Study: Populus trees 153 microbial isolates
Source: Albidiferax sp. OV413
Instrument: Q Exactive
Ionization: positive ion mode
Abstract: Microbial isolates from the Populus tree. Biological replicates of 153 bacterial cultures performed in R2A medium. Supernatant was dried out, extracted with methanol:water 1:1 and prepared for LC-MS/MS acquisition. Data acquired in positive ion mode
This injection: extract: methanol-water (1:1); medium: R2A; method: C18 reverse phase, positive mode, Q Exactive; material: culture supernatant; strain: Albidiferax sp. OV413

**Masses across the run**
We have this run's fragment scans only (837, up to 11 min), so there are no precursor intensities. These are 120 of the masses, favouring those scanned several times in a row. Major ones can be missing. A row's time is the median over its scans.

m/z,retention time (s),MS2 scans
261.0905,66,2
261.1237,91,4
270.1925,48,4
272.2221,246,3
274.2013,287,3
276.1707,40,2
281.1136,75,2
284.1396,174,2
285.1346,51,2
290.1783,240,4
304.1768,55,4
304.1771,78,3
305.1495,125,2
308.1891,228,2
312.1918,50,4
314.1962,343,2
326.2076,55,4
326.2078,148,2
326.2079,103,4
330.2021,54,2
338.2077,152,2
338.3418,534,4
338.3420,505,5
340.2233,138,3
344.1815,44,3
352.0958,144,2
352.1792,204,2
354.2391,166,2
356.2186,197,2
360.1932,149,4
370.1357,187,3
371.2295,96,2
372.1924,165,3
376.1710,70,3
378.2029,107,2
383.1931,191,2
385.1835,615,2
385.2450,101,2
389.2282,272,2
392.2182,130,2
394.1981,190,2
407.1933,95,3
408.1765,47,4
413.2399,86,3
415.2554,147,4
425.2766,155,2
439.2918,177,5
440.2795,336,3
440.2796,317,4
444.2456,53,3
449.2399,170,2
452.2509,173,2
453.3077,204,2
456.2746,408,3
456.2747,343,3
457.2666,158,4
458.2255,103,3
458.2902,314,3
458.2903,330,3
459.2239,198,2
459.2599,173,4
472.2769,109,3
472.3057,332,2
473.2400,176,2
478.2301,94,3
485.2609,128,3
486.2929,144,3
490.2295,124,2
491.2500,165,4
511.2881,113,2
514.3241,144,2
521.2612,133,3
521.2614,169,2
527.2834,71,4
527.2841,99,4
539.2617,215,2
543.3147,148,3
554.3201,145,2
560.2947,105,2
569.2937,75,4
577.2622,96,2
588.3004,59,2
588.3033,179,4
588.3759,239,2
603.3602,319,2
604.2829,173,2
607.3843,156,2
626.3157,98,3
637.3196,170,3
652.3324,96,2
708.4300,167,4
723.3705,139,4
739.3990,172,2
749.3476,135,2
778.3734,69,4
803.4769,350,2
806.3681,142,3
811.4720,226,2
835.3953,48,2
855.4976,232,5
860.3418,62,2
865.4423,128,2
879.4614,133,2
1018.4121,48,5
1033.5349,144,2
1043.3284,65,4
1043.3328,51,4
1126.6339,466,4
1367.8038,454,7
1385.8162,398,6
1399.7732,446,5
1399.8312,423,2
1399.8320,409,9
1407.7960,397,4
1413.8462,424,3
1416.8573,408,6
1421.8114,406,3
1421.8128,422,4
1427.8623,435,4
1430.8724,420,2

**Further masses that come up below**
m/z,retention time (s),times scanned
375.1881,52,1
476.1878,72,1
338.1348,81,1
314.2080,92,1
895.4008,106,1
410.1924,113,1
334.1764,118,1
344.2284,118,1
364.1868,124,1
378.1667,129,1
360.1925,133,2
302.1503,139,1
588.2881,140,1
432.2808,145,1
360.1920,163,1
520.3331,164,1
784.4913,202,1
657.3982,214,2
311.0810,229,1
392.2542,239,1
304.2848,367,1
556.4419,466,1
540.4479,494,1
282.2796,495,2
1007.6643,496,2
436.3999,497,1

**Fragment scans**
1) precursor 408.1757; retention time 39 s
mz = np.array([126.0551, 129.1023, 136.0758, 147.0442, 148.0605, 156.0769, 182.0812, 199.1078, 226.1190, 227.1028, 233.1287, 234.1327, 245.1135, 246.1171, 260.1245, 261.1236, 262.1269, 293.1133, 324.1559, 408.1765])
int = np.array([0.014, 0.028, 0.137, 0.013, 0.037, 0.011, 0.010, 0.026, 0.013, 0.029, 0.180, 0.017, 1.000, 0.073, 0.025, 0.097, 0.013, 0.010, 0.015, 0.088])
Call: Likely Tyr-Pro-Glu, NC(Cc1ccc(O)cc1)C(=O)N1CCCC1C(=O)NC(CCC(=O)O)C(=O)O or a close isomer (C19H25N3O7, [M+H]+). Class: Polypeptides.
Peaks: 136.0758 C8H10NO+; 233.1287 C13H17N2O2+; 245.1135 C10H17N2O5+; 261.1236 C14H17N2O3+; 408.1765 C19H26N3O7+ precursor

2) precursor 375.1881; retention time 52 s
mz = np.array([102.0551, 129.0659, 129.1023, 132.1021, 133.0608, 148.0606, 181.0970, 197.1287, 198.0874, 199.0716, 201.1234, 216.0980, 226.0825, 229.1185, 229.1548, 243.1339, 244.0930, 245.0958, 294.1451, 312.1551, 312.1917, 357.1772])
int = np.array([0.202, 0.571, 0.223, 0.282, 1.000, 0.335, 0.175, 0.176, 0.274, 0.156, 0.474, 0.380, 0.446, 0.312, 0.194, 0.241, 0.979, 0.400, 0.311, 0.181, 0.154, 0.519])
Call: Tentatively Glu-Asn-Ile, CCC(C)C(NC(=O)C(CC(N)=O)NC(=O)C(N)CCC(=O)O)C(=O)O or a related isomer (C15H26N4O7, [M+H]+).
Peaks: 102.0551 C4H8NO2+; 129.0659 C5H9N2O2+; 129.1023 C6H13N2O+; 132.1021 C6H14NO2+; 133.0608 C4H9N2O3+; 148.0606 C5H10NO4+; 181.0970 C9H13N2O2+; 197.1287 C10H17N2O2+; 198.0874 C8H12N3O3+; 199.0716 C8H11N2O4+; 201.1234 C9H17N2O3+; 216.0980 C8H14N3O4+; 226.0825 C9H12N3O4+; 229.1185 C10H17N2O4+; 229.1548 C11H21N2O3+; 243.1339 C11H19N2O4+; 244.0930 C9H14N3O5+; 294.1451 C14H20N3O4+; 312.1551 C14H22N3O5+ (loss of CH5NO2); 357.1772 C15H25N4O6+ (loss of H2O)

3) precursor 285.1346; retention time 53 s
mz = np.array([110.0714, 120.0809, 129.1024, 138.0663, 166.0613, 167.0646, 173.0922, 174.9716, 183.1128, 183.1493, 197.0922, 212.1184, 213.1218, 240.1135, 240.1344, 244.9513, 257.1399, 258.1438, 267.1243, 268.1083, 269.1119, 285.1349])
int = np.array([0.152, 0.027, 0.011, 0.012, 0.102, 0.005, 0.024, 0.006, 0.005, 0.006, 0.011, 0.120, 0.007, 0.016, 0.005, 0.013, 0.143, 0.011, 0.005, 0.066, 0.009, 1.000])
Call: Tentatively CYCLO(-HIS-PHE), O=C1NC(Cc2cnc[nH]2)C(=O)NC1Cc1ccccc1 or a related isomer (C15H16N4O2, [M+H]+). Class: Carboxylic acids and derivatives.
Peaks: 110.0714 C5H8N3+; 120.0809 C8H10N+; 138.0663 C6H8N3O+; 166.0613 C7H8N3O2+; 212.1184 C13H14N3+ (loss of C2H3NO2); 240.1135 C14H14N3O+ (loss of CH3NO); 257.1399 C14H17N4O+ (loss of CO); 268.1083 C15H14N3O2+ (loss of NH3); 285.1349 C15H17N4O2+ precursor

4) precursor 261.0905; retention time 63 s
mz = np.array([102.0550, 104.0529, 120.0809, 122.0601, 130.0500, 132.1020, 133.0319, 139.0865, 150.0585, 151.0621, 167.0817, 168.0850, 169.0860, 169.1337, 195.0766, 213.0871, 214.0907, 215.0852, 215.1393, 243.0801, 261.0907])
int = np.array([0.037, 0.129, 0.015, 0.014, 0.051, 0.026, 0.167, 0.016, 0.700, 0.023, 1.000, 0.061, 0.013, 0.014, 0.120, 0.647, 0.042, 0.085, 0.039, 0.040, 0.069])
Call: [M+H]+ of PyroGlu-Met (C10H16N2O4S); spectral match. CSCCC(NC(=O)C1CCC(=O)N1)C(=O)O. Compound class: Organic acids and derivatives / Carboxylic acids and derivatives.
Peaks: 102.0550 C4H8NO2+; 104.0529 C4H10NS+; 120.0809 C8H10N+; 122.0601 C7H8NO+; 130.0500 C5H8NO3+; 132.1020 C6H14NO2+; 133.0319 C5H9O2S+; 139.0865 C7H11N2O+; 150.0585 C5H12NO2S+; 167.0817 C8H11N2O2+ (loss of C2H6O2S); 169.1337 C9H17N2O+ (loss of CO3S); 195.0766 C9H11N2O3+; 213.0871 C9H13N2O4+ (loss of CH4S); 215.0852 C9H15N2O2S+ (loss of CH2O2); 243.0801 C10H15N2O3S+ (loss of H2O); 261.0907 C10H17N2O4S+ precursor

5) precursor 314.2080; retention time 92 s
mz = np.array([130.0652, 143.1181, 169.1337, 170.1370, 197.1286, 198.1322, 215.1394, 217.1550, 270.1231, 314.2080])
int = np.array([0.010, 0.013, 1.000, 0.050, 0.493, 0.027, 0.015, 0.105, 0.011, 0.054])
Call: Likely Pro-Val-Val, CC(C)C(NC(=O)C(NC(=O)C1CCCN1)C(C)C)C(=O)O or a close isomer (C15H27N3O4, [M+H]+). Class: Polypeptides.
Peaks: 169.1337 C9H17N2O+; 197.1286 C10H17N2O2+; 217.1550 C10H21N2O3+ (loss of C5H7NO); 314.2080 C15H28N3O4+ precursor

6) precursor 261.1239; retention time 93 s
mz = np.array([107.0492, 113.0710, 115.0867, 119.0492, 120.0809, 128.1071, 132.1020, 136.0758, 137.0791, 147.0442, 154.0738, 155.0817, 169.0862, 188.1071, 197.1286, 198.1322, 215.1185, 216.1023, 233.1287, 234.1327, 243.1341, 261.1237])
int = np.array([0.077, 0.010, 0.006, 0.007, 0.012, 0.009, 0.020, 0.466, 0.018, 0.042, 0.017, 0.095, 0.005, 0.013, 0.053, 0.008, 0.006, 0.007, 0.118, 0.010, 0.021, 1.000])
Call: [M+H]+ of C14H16N2O3. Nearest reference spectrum cyclo(tyrosyl-prolyl), O=C1C(Cc2ccc(O)cc2)N=C(O)C2CCCN12; the fit is partial, so an isomer is as likely. (Organic acids and derivatives > Carboxylic acids and derivatives).
Peaks: 107.0492 C7H7O+; 113.0710 C5H9N2O+; 119.0492 C8H7O+; 136.0758 C8H10NO+; 147.0442 C9H7O2+; 155.0817 C7H11N2O2+; 188.1071 C12H14NO+ (loss of C2H3NO2); 233.1287 C13H17N2O2+ (loss of CO); 261.1237 C14H17N2O3+ precursor

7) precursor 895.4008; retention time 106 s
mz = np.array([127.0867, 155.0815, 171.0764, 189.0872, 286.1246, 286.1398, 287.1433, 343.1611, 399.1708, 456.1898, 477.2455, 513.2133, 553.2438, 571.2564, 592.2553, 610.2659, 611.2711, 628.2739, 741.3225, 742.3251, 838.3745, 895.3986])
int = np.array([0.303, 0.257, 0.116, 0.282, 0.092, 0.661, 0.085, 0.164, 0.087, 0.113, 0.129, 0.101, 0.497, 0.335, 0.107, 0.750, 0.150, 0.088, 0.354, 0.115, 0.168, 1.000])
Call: Tentatively CSCCC(NC(=O)C1CCCN1C(=O)CNC(=O)C1CC(O)CN1C(=O)C1CCCN1C(=O)CN)C(=O)NCC(=O)N1CCCC1C(=O)N1CC(O)CC1C(=O)NCC(=O)O or a related isomer (C38H58N10O13S, [M+H]+).
Ranked candidates for C38H58N10O13S [M+H]+: CSCCC(NC(=O)C1CCCN1C(=O)CNC(=O)C1CC(O)CN1C(=O)C1CCCN1C(=O)CN)C(=O)NCC(=O)N1CCCC1C(=O)N1CC(O)CC1C(=O)NCC(=O)O, p=27%; CSCCC(NC(=O)CNC(=O)C1CCCN1C(=O)C1CC(O)CN1C(=O)CN)C(=O)N1CCCC1C(=O)NCC(=O)N1CC(O)CC1C(=O)N1CCCC1C(=O)NCC(=O)O, p=3%; something else, p=70%
Peaks: 127.0867 C6H11N2O+; 155.0815 C7H11N2O2+; 171.0764 C7H11N2O3+; 189.0872 C7H13N2O4+; 286.1246 C8H20N3O8+; 838.3745 C36H56N9O12S+ (loss of C2H3NO); 895.3986 C38H59N10O13S+ precursor

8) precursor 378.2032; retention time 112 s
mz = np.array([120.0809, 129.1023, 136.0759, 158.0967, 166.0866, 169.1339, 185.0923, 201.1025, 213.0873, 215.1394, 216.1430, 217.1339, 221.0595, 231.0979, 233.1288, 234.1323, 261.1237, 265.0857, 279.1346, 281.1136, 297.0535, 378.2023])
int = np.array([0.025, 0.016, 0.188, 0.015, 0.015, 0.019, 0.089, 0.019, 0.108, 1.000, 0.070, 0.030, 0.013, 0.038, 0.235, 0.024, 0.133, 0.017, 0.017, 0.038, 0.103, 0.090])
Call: Likely Tyr-Pro-Val, CC(C)C(NC(=O)C1CCCN1C(=O)C(N)Cc1ccc(O)cc1)C(=O)O or a close isomer (C19H27N3O5, [M+H]+). Class: Carboxylic acids and derivatives.
Peaks: 136.0759 C8H10NO+; 185.0923 C8H13N2O3+; 213.0873 C9H13N2O4+; 215.1394 C10H19N2O3+; 233.1288 C13H17N2O2+; 261.1237 C14H17N2O3+; 378.2023 C19H28N3O5+ precursor

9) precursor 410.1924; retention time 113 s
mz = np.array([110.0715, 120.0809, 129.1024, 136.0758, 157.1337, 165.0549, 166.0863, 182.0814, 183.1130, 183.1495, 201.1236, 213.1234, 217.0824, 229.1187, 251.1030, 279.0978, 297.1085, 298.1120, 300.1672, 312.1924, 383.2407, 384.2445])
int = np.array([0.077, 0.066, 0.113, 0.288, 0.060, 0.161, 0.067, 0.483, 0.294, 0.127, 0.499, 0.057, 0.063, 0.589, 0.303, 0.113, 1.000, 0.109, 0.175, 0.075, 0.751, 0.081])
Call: Tentatively Ile-Asp-Tyr, CCC(C)C(N)C(=O)NC(CC(=O)O)C(=O)NC(Cc1ccc(O)cc1)C(=O)O or a related isomer (C19H27N3O7, [M+H]+). Class: Polypeptides.
Peaks: 110.0715 C5H8N3+; 120.0809 C8H10N+; 129.1024 C6H13N2O+; 136.0758 C8H10NO+; 157.1337 C8H17N2O+; 165.0549 C9H9O3+; 166.0863 C9H12NO2+; 182.0814 C9H12NO3+; 183.1130 C9H15N2O2+; 183.1495 C10H19N2O+; 201.1236 C9H17N2O3+; 213.1234 C10H17N2O3+; 217.0824 C8H13N2O5+; 229.1187 C10H17N2O4+; 251.1030 C12H15N2O4+; 279.0978 C13H15N2O5+; 297.1085 C13H17N2O6+; 300.1672 C14H24N2O5+•; 312.1924 C15H26N3O4+ (loss of C4H2O3)

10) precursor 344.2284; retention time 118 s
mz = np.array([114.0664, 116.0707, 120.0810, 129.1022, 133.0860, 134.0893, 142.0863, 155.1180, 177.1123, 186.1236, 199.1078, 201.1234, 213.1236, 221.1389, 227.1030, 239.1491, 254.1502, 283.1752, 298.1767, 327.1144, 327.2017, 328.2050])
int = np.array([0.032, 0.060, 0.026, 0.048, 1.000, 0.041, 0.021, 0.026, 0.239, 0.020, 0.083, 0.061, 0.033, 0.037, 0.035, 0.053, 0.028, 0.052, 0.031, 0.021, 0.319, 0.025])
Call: Likely heptaethylene glycol, OCCOCCOCCOCCOCCOCCOCCO (C14H30O8, [M+NH4]+). Class: Organooxygen compounds.
Ranked candidates for C14H30O8 [M+NH4]+: heptaethylene glycol, OCCOCCOCCOCCOCCOCCOCCO, p=79%; something else, p=21%
Peaks: 133.0860 C6H13O3+; 177.1123 C8H17O4+; 239.1491 C10H23O6+; 283.1752 C12H27O7+ (loss of C2H7NO); 327.2017 C14H31O8+ (loss of NH3)

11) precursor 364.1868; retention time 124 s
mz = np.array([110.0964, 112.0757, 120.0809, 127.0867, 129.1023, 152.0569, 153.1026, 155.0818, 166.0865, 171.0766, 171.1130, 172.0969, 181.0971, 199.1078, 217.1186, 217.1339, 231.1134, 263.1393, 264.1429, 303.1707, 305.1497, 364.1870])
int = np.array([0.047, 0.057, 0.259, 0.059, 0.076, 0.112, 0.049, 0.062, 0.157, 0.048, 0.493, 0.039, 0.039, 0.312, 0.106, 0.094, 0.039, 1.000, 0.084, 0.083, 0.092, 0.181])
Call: Likely Thr-Pro-Phe, CC(O)C(N)C(=O)N1CCCC1C(=O)NC(Cc1ccccc1)C(=O)O or a close isomer (C18H25N3O5, [M+H]+). Class: Polypeptides.
Peaks: 110.0964 C7H12N+; 112.0757 C6H10NO+; 120.0809 C8H10N+; 127.0867 C6H11N2O+; 129.1023 C6H13N2O+; 153.1026 C8H13N2O+; 155.0818 C7H11N2O2+; 166.0865 C9H12NO2+; 171.0766 C7H11N2O3+; 171.1130 C8H15N2O2+; 199.1078 C9H15N2O3+; 217.1186 C9H17N2O4+; 217.1339 C13H17N2O+; 263.1393 C14H19N2O3+; 303.1707 C17H23N2O3+ (loss of CH3NO2); 305.1497 C16H21N2O4+ (loss of C2H5NO); 364.1870 C18H26N3O5+ precursor

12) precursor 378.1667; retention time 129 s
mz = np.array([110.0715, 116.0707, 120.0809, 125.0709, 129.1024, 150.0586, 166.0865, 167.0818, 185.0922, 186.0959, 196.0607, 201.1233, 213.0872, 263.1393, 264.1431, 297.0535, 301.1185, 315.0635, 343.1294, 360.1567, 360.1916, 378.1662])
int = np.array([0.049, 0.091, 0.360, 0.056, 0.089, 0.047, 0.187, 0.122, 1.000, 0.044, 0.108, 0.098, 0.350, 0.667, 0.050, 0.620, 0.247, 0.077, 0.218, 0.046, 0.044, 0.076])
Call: Tentatively Asp-Pro-Phe, NC(CC(=O)O)C(=O)N1CCCC1C(=O)NC(Cc1ccccc1)C(=O)O or a related isomer (C18H23N3O6, [M+H]+). Class: Polypeptides.
Peaks: 110.0715 C5H8N3+; 116.0707 C5H10NO2+; 120.0809 C8H10N+; 125.0709 C6H9N2O+; 129.1024 C6H13N2O+; 166.0865 C9H12NO2+; 167.0818 C8H11N2O2+; 185.0922 C8H13N2O3+; 196.0607 C9H10NO4+; 201.1233 C9H17N2O3+; 213.0872 C9H13N2O4+; 263.1393 C14H19N2O3+; 301.1185 C16H17N2O4+ (loss of C2H7NO2); 343.1294 C18H19N2O5+ (loss of H2O + NH3); 360.1567 C18H22N3O5+ (loss of H2O); 378.1662 C18H24N3O6+ precursor

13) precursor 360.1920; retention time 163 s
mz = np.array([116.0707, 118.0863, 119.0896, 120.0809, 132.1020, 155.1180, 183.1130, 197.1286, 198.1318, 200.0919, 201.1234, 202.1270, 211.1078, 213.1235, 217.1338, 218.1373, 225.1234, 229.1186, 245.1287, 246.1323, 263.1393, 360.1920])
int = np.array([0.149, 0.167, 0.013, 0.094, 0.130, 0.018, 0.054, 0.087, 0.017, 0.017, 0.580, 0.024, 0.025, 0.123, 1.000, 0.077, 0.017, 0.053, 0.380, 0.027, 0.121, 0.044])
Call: Tentatively Pro-Phe-Pro, O=C(NC(Cc1ccccc1)C(=O)N1CCCC1C(=O)O)C1CCCN1 or a related isomer (C19H25N3O4, [M+H]+). Class: Polypeptides.
Ranked candidates for C19H25N3O4 [M+H]+: Pro-Phe-Pro, O=C(NC(Cc1ccccc1)C(=O)N1CCCC1C(=O)O)C1CCCN1, p=28%; Phe-Pro-Pro, NC(Cc1ccccc1)C(=O)N1CCCC1C(=O)N1CCCC1C(=O)O, p=22%; something else, p=50%
Peaks: 116.0707 C5H10NO2+; 118.0863 C5H12NO2+; 120.0809 C8H10N+; 132.1020 C6H14NO2+; 183.1130 C9H15N2O2+; 197.1286 C10H17N2O2+; 201.1234 C9H17N2O3+; 213.1235 C10H17N2O3+; 217.1338 C13H17N2O+; 229.1186 C10H17N2O4+; 245.1287 C14H17N2O2+; 263.1393 C14H19N2O3+ (loss of C5H7NO); 360.1920 C19H26N3O4+ precursor

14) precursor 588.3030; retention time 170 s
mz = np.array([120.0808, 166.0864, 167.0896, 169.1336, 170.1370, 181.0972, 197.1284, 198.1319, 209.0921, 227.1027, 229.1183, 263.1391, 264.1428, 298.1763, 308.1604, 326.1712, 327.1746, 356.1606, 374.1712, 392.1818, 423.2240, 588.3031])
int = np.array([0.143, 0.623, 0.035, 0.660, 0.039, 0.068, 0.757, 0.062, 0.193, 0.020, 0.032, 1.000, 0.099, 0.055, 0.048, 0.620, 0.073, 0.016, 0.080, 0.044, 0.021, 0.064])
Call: Likely CC(C)C(NC(=O)C1CCCN1)C(=O)NC(CCC(=O)O)C(=O)N1CCCC1C(=O)NC(Cc1ccccc1)C(=O)O or a close isomer (C29H41N5O8, [M+H]+). Class: Polypeptides.
Peaks: 120.0808 C8H10N+; 166.0864 C9H12NO2+; 169.1336 C9H17N2O+; 181.0972 C9H13N2O2+; 197.1284 C10H17N2O2+; 209.0921 C10H13N2O3+; 263.1391 C14H19N2O3+; 298.1763 C14H24N3O4+; 308.1604 C15H22N3O4+; 326.1712 C15H24N3O5+; 374.1712 C19H24N3O5+; 392.1818 C19H26N3O6+; 588.3031 C29H42N5O8+ precursor

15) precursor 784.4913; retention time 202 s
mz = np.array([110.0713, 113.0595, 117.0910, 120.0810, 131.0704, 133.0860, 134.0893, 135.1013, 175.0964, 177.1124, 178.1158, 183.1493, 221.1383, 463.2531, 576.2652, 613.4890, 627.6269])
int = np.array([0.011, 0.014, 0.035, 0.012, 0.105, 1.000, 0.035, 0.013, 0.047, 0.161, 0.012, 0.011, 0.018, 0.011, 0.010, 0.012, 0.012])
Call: Tentatively HO-PEG17-OH, OCCOCCOCCOCCOCCOCCOCCOCCOCCOCCOCCOCCOCCOCCOCCOCCOCCO (C34H70O18, [M+NH4]+). Class: Organooxygen compounds.
Ranked candidates for C34H70O18 [M+NH4]+: HO-PEG17-OH, OCCOCCOCCOCCOCCOCCOCCOCCOCCOCCOCCOCCOCCOCCOCCOCCOCCO, p=57%; something else, p=43%
Peaks: 131.0704 C6H11O3+; 133.0860 C6H13O3+; 175.0964 C8H15O4+; 177.1124 C8H17O4+

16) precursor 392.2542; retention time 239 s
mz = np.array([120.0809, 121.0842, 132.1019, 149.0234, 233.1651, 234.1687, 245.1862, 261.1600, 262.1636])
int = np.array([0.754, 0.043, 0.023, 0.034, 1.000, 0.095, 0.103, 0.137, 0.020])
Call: Tentatively Phe-Leu-Leu, CC(C)CC(NC(=O)C(CC(C)C)NC(=O)C(N)Cc1ccccc1)C(=O)O or a related isomer (C21H33N3O4, [M+H]+). Class: Polypeptides.
Ranked candidates for C21H33N3O4 [M+H]+: Phe-Leu-Leu, CC(C)CC(NC(=O)C(CC(C)C)NC(=O)C(N)Cc1ccccc1)C(=O)O, p=34%; Phe-Leu-Ile, CCC(C)C(NC(=O)C(CC(C)C)NC(=O)C(N)Cc1ccccc1)C(=O)O, p=14%; Phe-Ile-Leu, CCC(C)C(NC(=O)C(N)Cc1ccccc1)C(=O)NC(CC(C)C)C(=O)O, p=8%; Phe-Ile-Ile, CCC(C)C(NC(=O)C(NC(=O)C(N)Cc1ccccc1)C(C)CC)C(=O)O, p=5%; something else, p=39%
Peaks: 120.0809 C8H10N+; 233.1651 C14H21N2O+; 245.1862 C12H25N2O3+; 261.1600 C15H21N2O2+

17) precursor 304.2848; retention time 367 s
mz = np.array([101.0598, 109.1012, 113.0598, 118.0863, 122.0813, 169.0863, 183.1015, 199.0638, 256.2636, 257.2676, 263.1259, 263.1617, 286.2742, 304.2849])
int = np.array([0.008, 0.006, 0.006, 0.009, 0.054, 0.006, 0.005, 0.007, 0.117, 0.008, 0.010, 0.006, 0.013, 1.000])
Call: Tentatively N,N-bis(2-hydroxyethyl)tridecan-1-amine oxide, CCCCCCCCCCCCC[N+]([O-])(CCO)CCO or a related isomer (C17H37NO3, [M+H]+). Class: Organonitrogen compounds.
Peaks: 101.0598 C5H9O2+; 109.1012 C8H13+; 113.0598 C6H9O2+; 118.0863 C5H12NO2+; 122.0813 C4H12NO3+; 256.2636 C16H34NO+ (loss of CH4O2); 286.2742 C17H36NO2+ (loss of H2O); 304.2849 C17H38NO3+ precursor

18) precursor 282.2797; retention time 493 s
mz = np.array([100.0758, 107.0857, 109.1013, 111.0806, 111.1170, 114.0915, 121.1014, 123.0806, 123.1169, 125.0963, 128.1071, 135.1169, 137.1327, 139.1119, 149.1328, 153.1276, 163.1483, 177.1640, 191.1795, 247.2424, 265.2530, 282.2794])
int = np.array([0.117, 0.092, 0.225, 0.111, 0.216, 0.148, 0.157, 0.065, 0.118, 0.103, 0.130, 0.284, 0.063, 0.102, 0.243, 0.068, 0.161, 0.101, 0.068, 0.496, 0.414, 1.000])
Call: A weak lead: FA 18:1 amide, C18H35NO, [M+H]+.
Peaks: 100.0758 C5H10NO+; 107.0857 C8H11+; 109.1013 C8H13+; 111.0806 C7H11O+; 111.1170 C8H15+; 114.0915 C6H12NO+; 121.1014 C9H13+; 123.0806 C8H11O+; 123.1169 C9H15+; 125.0963 C8H13O+; 128.1071 C7H14NO+; 135.1169 C10H15+; 137.1327 C10H17+; 139.1119 C9H15O+; 149.1328 C11H17+; 153.1276 C10H17O+; 247.2424 C18H31+ (loss of H2O + NH3); 265.2530 C18H33O+ (loss of NH3); 282.2794 C18H36NO+ precursor

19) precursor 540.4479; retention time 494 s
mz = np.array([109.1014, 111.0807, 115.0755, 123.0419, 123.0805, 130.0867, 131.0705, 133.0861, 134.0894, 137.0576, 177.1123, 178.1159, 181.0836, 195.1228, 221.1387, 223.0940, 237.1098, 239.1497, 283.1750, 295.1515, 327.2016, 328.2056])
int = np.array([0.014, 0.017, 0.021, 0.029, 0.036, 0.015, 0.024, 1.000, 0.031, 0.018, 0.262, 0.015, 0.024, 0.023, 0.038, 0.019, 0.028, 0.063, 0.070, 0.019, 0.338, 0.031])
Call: Tentatively CCCCCCCCCCCCCCOCCOCCOCCOCCOCCOCCOCCO or a related isomer (C28H58O8, [M+NH4]+). Class: Organooxygen compounds.
Peaks: 239.1497 C10H23O6+; 283.1750 C12H27O7+; 327.2016 C14H31O8+

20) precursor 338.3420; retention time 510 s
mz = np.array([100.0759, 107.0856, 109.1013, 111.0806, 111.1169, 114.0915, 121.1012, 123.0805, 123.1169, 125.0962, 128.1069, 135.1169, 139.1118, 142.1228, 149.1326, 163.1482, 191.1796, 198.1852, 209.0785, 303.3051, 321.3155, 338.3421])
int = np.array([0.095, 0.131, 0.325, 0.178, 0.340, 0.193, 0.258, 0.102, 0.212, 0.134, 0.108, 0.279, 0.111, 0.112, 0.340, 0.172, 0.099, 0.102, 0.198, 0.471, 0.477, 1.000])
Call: Level 3: C22H43NO | [M+H]+ | FA 22:1 amide or isomer. Class: fatty acid amide.
Peaks: 100.0759 C5H10NO+; 107.0856 C8H11+; 109.1013 C8H13+; 111.1169 C8H15+; 114.0915 C6H12NO+; 121.1012 C9H13+; 123.1169 C9H15+; 125.0962 C8H13O+; 128.1069 C7H14NO+; 135.1169 C10H15+; 139.1118 C9H15O+; 142.1228 C8H16NO+; 149.1326 C11H17+; 163.1482 C12H19+; 198.1852 C12H24NO+; 303.3051 C22H39+ (loss of H2O + NH3); 321.3155 C22H41O+ (loss of NH3); 338.3421 C22H44NO+ precursor

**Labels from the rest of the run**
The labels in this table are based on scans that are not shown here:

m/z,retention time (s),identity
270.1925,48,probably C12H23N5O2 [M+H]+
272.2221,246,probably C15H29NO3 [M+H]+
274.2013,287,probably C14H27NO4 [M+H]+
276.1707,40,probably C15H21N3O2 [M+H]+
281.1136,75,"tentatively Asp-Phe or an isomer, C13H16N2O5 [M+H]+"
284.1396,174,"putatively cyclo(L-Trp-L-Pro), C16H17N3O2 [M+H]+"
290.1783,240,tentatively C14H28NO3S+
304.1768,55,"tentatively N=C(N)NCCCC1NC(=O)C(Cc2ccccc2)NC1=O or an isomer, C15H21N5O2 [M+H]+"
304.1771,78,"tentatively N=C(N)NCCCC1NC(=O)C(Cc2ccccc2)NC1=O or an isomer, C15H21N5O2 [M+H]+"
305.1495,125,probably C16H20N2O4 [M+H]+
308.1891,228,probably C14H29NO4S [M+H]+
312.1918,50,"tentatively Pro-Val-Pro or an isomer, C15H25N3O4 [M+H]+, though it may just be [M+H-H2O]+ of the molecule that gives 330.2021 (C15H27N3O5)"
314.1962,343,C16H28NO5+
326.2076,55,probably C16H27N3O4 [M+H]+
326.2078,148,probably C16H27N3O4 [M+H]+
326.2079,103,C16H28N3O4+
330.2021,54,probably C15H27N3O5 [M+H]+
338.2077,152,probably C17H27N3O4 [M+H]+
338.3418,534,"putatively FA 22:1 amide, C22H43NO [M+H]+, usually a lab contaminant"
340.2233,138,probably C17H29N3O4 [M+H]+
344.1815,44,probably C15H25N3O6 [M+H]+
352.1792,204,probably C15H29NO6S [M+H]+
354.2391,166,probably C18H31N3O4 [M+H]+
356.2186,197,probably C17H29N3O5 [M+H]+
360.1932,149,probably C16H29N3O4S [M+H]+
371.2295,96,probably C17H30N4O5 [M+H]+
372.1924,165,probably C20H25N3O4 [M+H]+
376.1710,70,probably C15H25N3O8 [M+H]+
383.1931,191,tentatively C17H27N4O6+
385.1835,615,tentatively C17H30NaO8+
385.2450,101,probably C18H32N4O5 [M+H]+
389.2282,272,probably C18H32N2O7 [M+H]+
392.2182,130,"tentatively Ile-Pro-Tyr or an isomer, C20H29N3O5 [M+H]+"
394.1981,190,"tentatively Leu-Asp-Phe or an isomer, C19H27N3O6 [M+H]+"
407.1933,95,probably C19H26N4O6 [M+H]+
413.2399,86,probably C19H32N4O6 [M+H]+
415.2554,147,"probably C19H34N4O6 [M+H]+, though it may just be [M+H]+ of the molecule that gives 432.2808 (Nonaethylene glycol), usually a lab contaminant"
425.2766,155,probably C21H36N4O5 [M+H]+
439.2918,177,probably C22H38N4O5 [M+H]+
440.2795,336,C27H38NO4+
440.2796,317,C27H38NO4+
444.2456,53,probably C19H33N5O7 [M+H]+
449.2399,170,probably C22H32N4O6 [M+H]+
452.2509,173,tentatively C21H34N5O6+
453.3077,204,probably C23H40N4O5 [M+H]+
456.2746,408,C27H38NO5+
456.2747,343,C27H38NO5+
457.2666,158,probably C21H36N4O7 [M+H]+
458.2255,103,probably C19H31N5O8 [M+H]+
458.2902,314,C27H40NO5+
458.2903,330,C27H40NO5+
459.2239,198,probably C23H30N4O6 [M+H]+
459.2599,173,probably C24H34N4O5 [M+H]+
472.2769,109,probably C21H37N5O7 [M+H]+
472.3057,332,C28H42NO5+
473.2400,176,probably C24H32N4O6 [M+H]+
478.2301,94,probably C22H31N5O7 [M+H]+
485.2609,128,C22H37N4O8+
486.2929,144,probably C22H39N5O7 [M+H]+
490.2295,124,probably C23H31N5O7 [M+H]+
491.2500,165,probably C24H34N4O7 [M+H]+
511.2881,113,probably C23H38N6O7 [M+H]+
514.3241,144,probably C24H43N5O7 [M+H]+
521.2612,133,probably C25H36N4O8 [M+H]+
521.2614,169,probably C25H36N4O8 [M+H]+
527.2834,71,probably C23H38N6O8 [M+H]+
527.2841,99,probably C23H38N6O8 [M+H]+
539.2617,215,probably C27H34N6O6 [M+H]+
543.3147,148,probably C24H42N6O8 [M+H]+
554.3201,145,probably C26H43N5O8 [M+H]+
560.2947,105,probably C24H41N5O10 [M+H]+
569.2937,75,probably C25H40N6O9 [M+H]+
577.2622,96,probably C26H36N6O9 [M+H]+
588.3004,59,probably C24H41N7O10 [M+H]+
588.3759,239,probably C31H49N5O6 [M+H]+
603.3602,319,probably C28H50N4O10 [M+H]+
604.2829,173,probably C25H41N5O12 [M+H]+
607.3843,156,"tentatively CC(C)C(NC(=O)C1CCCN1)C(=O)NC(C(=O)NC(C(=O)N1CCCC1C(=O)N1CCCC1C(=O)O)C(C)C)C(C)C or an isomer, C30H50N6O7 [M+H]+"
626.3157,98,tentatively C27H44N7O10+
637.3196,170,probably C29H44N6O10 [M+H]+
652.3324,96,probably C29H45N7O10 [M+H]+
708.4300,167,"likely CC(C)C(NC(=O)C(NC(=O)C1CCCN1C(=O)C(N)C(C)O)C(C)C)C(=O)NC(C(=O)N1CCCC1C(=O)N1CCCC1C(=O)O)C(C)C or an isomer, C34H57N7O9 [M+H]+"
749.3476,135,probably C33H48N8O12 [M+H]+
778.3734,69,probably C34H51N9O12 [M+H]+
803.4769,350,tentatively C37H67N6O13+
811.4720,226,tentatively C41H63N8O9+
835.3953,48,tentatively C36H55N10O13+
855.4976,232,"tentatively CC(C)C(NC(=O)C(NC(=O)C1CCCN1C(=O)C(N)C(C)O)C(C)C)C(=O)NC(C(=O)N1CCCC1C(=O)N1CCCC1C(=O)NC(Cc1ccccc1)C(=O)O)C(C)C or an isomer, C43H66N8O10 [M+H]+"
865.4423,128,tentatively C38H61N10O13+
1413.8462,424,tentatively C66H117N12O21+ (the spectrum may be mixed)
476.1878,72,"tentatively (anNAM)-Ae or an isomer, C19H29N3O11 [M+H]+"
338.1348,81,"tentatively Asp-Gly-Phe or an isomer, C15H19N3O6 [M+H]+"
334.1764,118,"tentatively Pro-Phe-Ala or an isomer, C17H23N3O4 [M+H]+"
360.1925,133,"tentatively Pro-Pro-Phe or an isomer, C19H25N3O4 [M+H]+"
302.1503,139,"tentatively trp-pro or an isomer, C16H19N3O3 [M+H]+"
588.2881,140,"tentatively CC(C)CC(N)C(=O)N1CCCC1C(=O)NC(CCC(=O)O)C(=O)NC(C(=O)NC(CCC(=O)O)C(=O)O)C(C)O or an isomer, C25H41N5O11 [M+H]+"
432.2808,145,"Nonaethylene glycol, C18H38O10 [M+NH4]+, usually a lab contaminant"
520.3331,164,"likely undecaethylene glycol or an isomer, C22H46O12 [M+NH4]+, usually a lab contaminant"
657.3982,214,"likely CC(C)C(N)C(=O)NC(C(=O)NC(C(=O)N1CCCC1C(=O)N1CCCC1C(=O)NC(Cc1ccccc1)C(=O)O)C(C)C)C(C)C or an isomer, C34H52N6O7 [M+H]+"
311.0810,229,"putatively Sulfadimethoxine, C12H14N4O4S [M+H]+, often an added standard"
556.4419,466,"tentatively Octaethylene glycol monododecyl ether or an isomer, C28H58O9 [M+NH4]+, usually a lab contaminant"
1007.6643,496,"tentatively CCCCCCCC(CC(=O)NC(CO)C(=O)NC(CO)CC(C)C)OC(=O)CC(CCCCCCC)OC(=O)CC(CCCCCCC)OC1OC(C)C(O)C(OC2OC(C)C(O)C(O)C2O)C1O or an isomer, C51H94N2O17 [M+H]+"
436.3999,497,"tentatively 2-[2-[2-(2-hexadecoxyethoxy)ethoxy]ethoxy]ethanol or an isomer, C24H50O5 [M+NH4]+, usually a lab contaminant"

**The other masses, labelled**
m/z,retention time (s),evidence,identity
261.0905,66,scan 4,"putatively PyroGlu-Met, C10H16N2O4S [M+H]+"
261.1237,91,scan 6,"tentatively cyclo(tyrosyl-prolyl) or an isomer, C14H16N2O3 [M+H]+"
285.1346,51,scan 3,"tentatively CYCLO(-HIS-PHE) or an isomer, C15H16N4O2 [M+H]+"
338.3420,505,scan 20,"tentatively FA 22:1 amide or an isomer, C22H43NO [M+H]+, usually a lab contaminant"
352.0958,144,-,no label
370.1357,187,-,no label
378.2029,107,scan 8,"likely Tyr-Pro-Val or an isomer, C19H27N3O5 [M+H]+"
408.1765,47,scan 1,"likely Tyr-Pro-Glu or an isomer, C19H25N3O7 [M+H]+"
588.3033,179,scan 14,"likely CC(C)C(NC(=O)C1CCCN1)C(=O)NC(CCC(=O)O)C(=O)N1CCCC1C(=O)NC(Cc1ccccc1)C(=O)O or an isomer, C29H41N5O8 [M+H]+"
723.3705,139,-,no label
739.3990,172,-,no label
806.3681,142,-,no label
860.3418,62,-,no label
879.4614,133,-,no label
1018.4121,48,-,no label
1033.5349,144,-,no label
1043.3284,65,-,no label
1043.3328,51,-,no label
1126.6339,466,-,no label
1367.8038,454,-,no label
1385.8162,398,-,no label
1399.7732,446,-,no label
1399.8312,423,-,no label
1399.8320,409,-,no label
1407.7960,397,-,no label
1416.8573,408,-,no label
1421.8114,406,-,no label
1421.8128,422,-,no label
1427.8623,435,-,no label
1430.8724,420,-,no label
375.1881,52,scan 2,"tentatively Glu-Asn-Ile or an isomer, C15H26N4O7 [M+H]+"
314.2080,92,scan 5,"likely Pro-Val-Val or an isomer, C15H27N3O4 [M+H]+"
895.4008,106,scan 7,"tentatively CSCCC(NC(=O)C1CCCN1C(=O)CNC(=O)C1CC(O)CN1C(=O)C1CCCN1C(=O)CN)C(=O)NCC(=O)N1CCCC1C(=O)N1CC(O)CC1C(=O)NCC(=O)O or an isomer, C38H58N10O13S [M+H]+"
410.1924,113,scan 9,"tentatively Ile-Asp-Tyr or an isomer, C19H27N3O7 [M+H]+"
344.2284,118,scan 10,"likely heptaethylene glycol, C14H30O8 [M+NH4]+, usually a lab contaminant"
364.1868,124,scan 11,"likely Thr-Pro-Phe or an isomer, C18H25N3O5 [M+H]+"
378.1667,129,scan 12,"tentatively Asp-Pro-Phe or an isomer, C18H23N3O6 [M+H]+"
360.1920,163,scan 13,"tentatively Pro-Phe-Pro or an isomer, C19H25N3O4 [M+H]+"
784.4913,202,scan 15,"tentatively HO-PEG17-OH, C34H70O18 [M+NH4]+, usually a lab contaminant"
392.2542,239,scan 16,"tentatively Phe-Leu-Leu or an isomer, C21H33N3O4 [M+H]+"
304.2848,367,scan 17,"tentatively N,N-bis(2-hydroxyethyl)tridecan-1-amine oxide or an isomer, C17H37NO3 [M+H]+, usually a lab contaminant"
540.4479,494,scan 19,"tentatively CCCCCCCCCCCCCCOCCOCCOCCOCCOCCOCCOCCO or an isomer, C28H58O8 [M+NH4]+, usually a lab contaminant"
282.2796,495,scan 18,"tentatively FA 18:1 amide, C18H35NO [M+H]+, usually a lab contaminant"

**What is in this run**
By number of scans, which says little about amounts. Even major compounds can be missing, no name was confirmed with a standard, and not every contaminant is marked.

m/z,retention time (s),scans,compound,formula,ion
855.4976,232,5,tentatively CC(C)C(NC(=O)C(NC(=O)C1CCCN1C(=O)C(N)C(C)O)C(C)C)C(=O)NC(C(=O)N1CCCC1C(=O)N1CCCC1C(=O)NC(Cc1ccccc1)C(=O)O)C(C)C or an isomer,C43H66N8O10,[M+H]+
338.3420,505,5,"tentatively FA 22:1 amide or an isomer, usually a lab contaminant",C22H43NO,[M+H]+
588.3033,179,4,likely CC(C)C(NC(=O)C1CCCN1)C(=O)NC(CCC(=O)O)C(=O)N1CCCC1C(=O)NC(Cc1ccccc1)C(=O)O or an isomer,C29H41N5O8,[M+H]+
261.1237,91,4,tentatively cyclo(tyrosyl-prolyl) or an isomer,C14H16N2O3,[M+H]+
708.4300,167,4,likely CC(C)C(NC(=O)C(NC(=O)C1CCCN1C(=O)C(N)C(C)O)C(C)C)C(=O)NC(C(=O)N1CCCC1C(=O)N1CCCC1C(=O)O)C(C)C or an isomer,C34H57N7O9,[M+H]+
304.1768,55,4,tentatively N=C(N)NCCCC1NC(=O)C(Cc2ccccc2)NC1=O or an isomer,C15H21N5O2,[M+H]+
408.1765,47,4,likely Tyr-Pro-Glu or an isomer,C19H25N3O7,[M+H]+
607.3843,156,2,tentatively CC(C)C(NC(=O)C1CCCN1)C(=O)NC(C(=O)NC(C(=O)N1CCCC1C(=O)N1CCCC1C(=O)O)C(C)C)C(C)C or an isomer,C30H50N6O7,[M+H]+
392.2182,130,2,tentatively Ile-Pro-Tyr or an isomer,C20H29N3O5,[M+H]+
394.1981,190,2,tentatively Leu-Asp-Phe or an isomer,C19H27N3O6,[M+H]+
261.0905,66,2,putatively PyroGlu-Met,C10H16N2O4S,[M+H]+
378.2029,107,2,likely Tyr-Pro-Val or an isomer,C19H27N3O5,[M+H]+
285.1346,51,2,tentatively CYCLO(-HIS-PHE) or an isomer,C15H16N4O2,[M+H]+
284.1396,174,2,putatively cyclo(L-Trp-L-Pro),C16H17N3O2,[M+H]+
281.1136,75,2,tentatively Asp-Phe or an isomer,C13H16N2O5,[M+H]+
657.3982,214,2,likely CC(C)C(N)C(=O)NC(C(=O)NC(C(=O)N1CCCC1C(=O)N1CCCC1C(=O)NC(Cc1ccccc1)C(=O)O)C(C)C)C(C)C or an isomer,C34H52N6O7,[M+H]+
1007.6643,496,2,tentatively CCCCCCCC(CC(=O)NC(CO)C(=O)NC(CO)CC(C)C)OC(=O)CC(CCCCCCC)OC(=O)CC(CCCCCCC)OC1OC(C)C(O)C(OC2OC(C)C(O)C(O)C2O)C1O or an isomer,C51H94N2O17,[M+H]+
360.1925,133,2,tentatively Pro-Pro-Phe or an isomer,C19H25N3O4,[M+H]+
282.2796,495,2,"tentatively FA 18:1 amide, usually a lab contaminant",C18H35NO,[M+H]+
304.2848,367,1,"tentatively N,N-bis(2-hydroxyethyl)tridecan-1-amine oxide or an isomer, usually a lab contaminant",C17H37NO3,[M+H]+
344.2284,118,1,"likely heptaethylene glycol, usually a lab contaminant",C14H30O8,[M+NH4]+
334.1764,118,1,tentatively Pro-Phe-Ala or an isomer,C17H23N3O4,[M+H]+
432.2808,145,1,"Nonaethylene glycol, usually a lab contaminant",C18H38O10,[M+NH4]+
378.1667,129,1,tentatively Asp-Pro-Phe or an isomer,C18H23N3O6,[M+H]+
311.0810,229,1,"putatively Sulfadimethoxine, often an added standard",C12H14N4O4S,[M+H]+
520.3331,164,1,"likely undecaethylene glycol or an isomer, usually a lab contaminant",C22H46O12,[M+NH4]+
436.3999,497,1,"tentatively 2-[2-[2-(2-hexadecoxyethoxy)ethoxy]ethoxy]ethanol or an isomer, usually a lab contaminant",C24H50O5,[M+NH4]+
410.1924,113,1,tentatively Ile-Asp-Tyr or an isomer,C19H27N3O7,[M+H]+
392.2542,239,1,tentatively Phe-Leu-Leu or an isomer,C21H33N3O4,[M+H]+
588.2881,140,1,tentatively CC(C)CC(N)C(=O)N1CCCC1C(=O)NC(CCC(=O)O)C(=O)NC(C(=O)NC(CCC(=O)O)C(=O)O)C(C)O or an isomer,C25H41N5O11,[M+H]+
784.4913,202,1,"tentatively HO-PEG17-OH, usually a lab contaminant",C34H70O18,[M+NH4]+
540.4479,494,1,"tentatively CCCCCCCCCCCCCCOCCOCCOCCOCCOCCOCCOCCO or an isomer, usually a lab contaminant",C28H58O8,[M+NH4]+
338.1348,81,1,tentatively Asp-Gly-Phe or an isomer,C15H19N3O6,[M+H]+
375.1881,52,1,tentatively Glu-Asn-Ile or an isomer,C15H26N4O7,[M+H]+
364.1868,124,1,likely Thr-Pro-Phe or an isomer,C18H25N3O5,[M+H]+
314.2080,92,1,likely Pro-Val-Val or an isomer,C15H27N3O4,[M+H]+
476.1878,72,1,tentatively (anNAM)-Ae or an isomer,C19H29N3O11,[M+H]+
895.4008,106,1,tentatively CSCCC(NC(=O)C1CCCN1C(=O)CNC(=O)C1CC(O)CN1C(=O)C1CCCN1C(=O)CN)C(=O)NCC(=O)N1CCCC1C(=O)N1CC(O)CC1C(=O)NCC(=O)O or an isomer,C38H58N10O13S,[M+H]+
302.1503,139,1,tentatively trp-pro or an isomer,C16H19N3O3,[M+H]+
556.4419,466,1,"tentatively Octaethylene glycol monododecyl ether or an isomer, usually a lab contaminant",C28H58O9,[M+NH4]+
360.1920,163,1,tentatively Pro-Phe-Pro or an isomer,C19H25N3O4,[M+H]+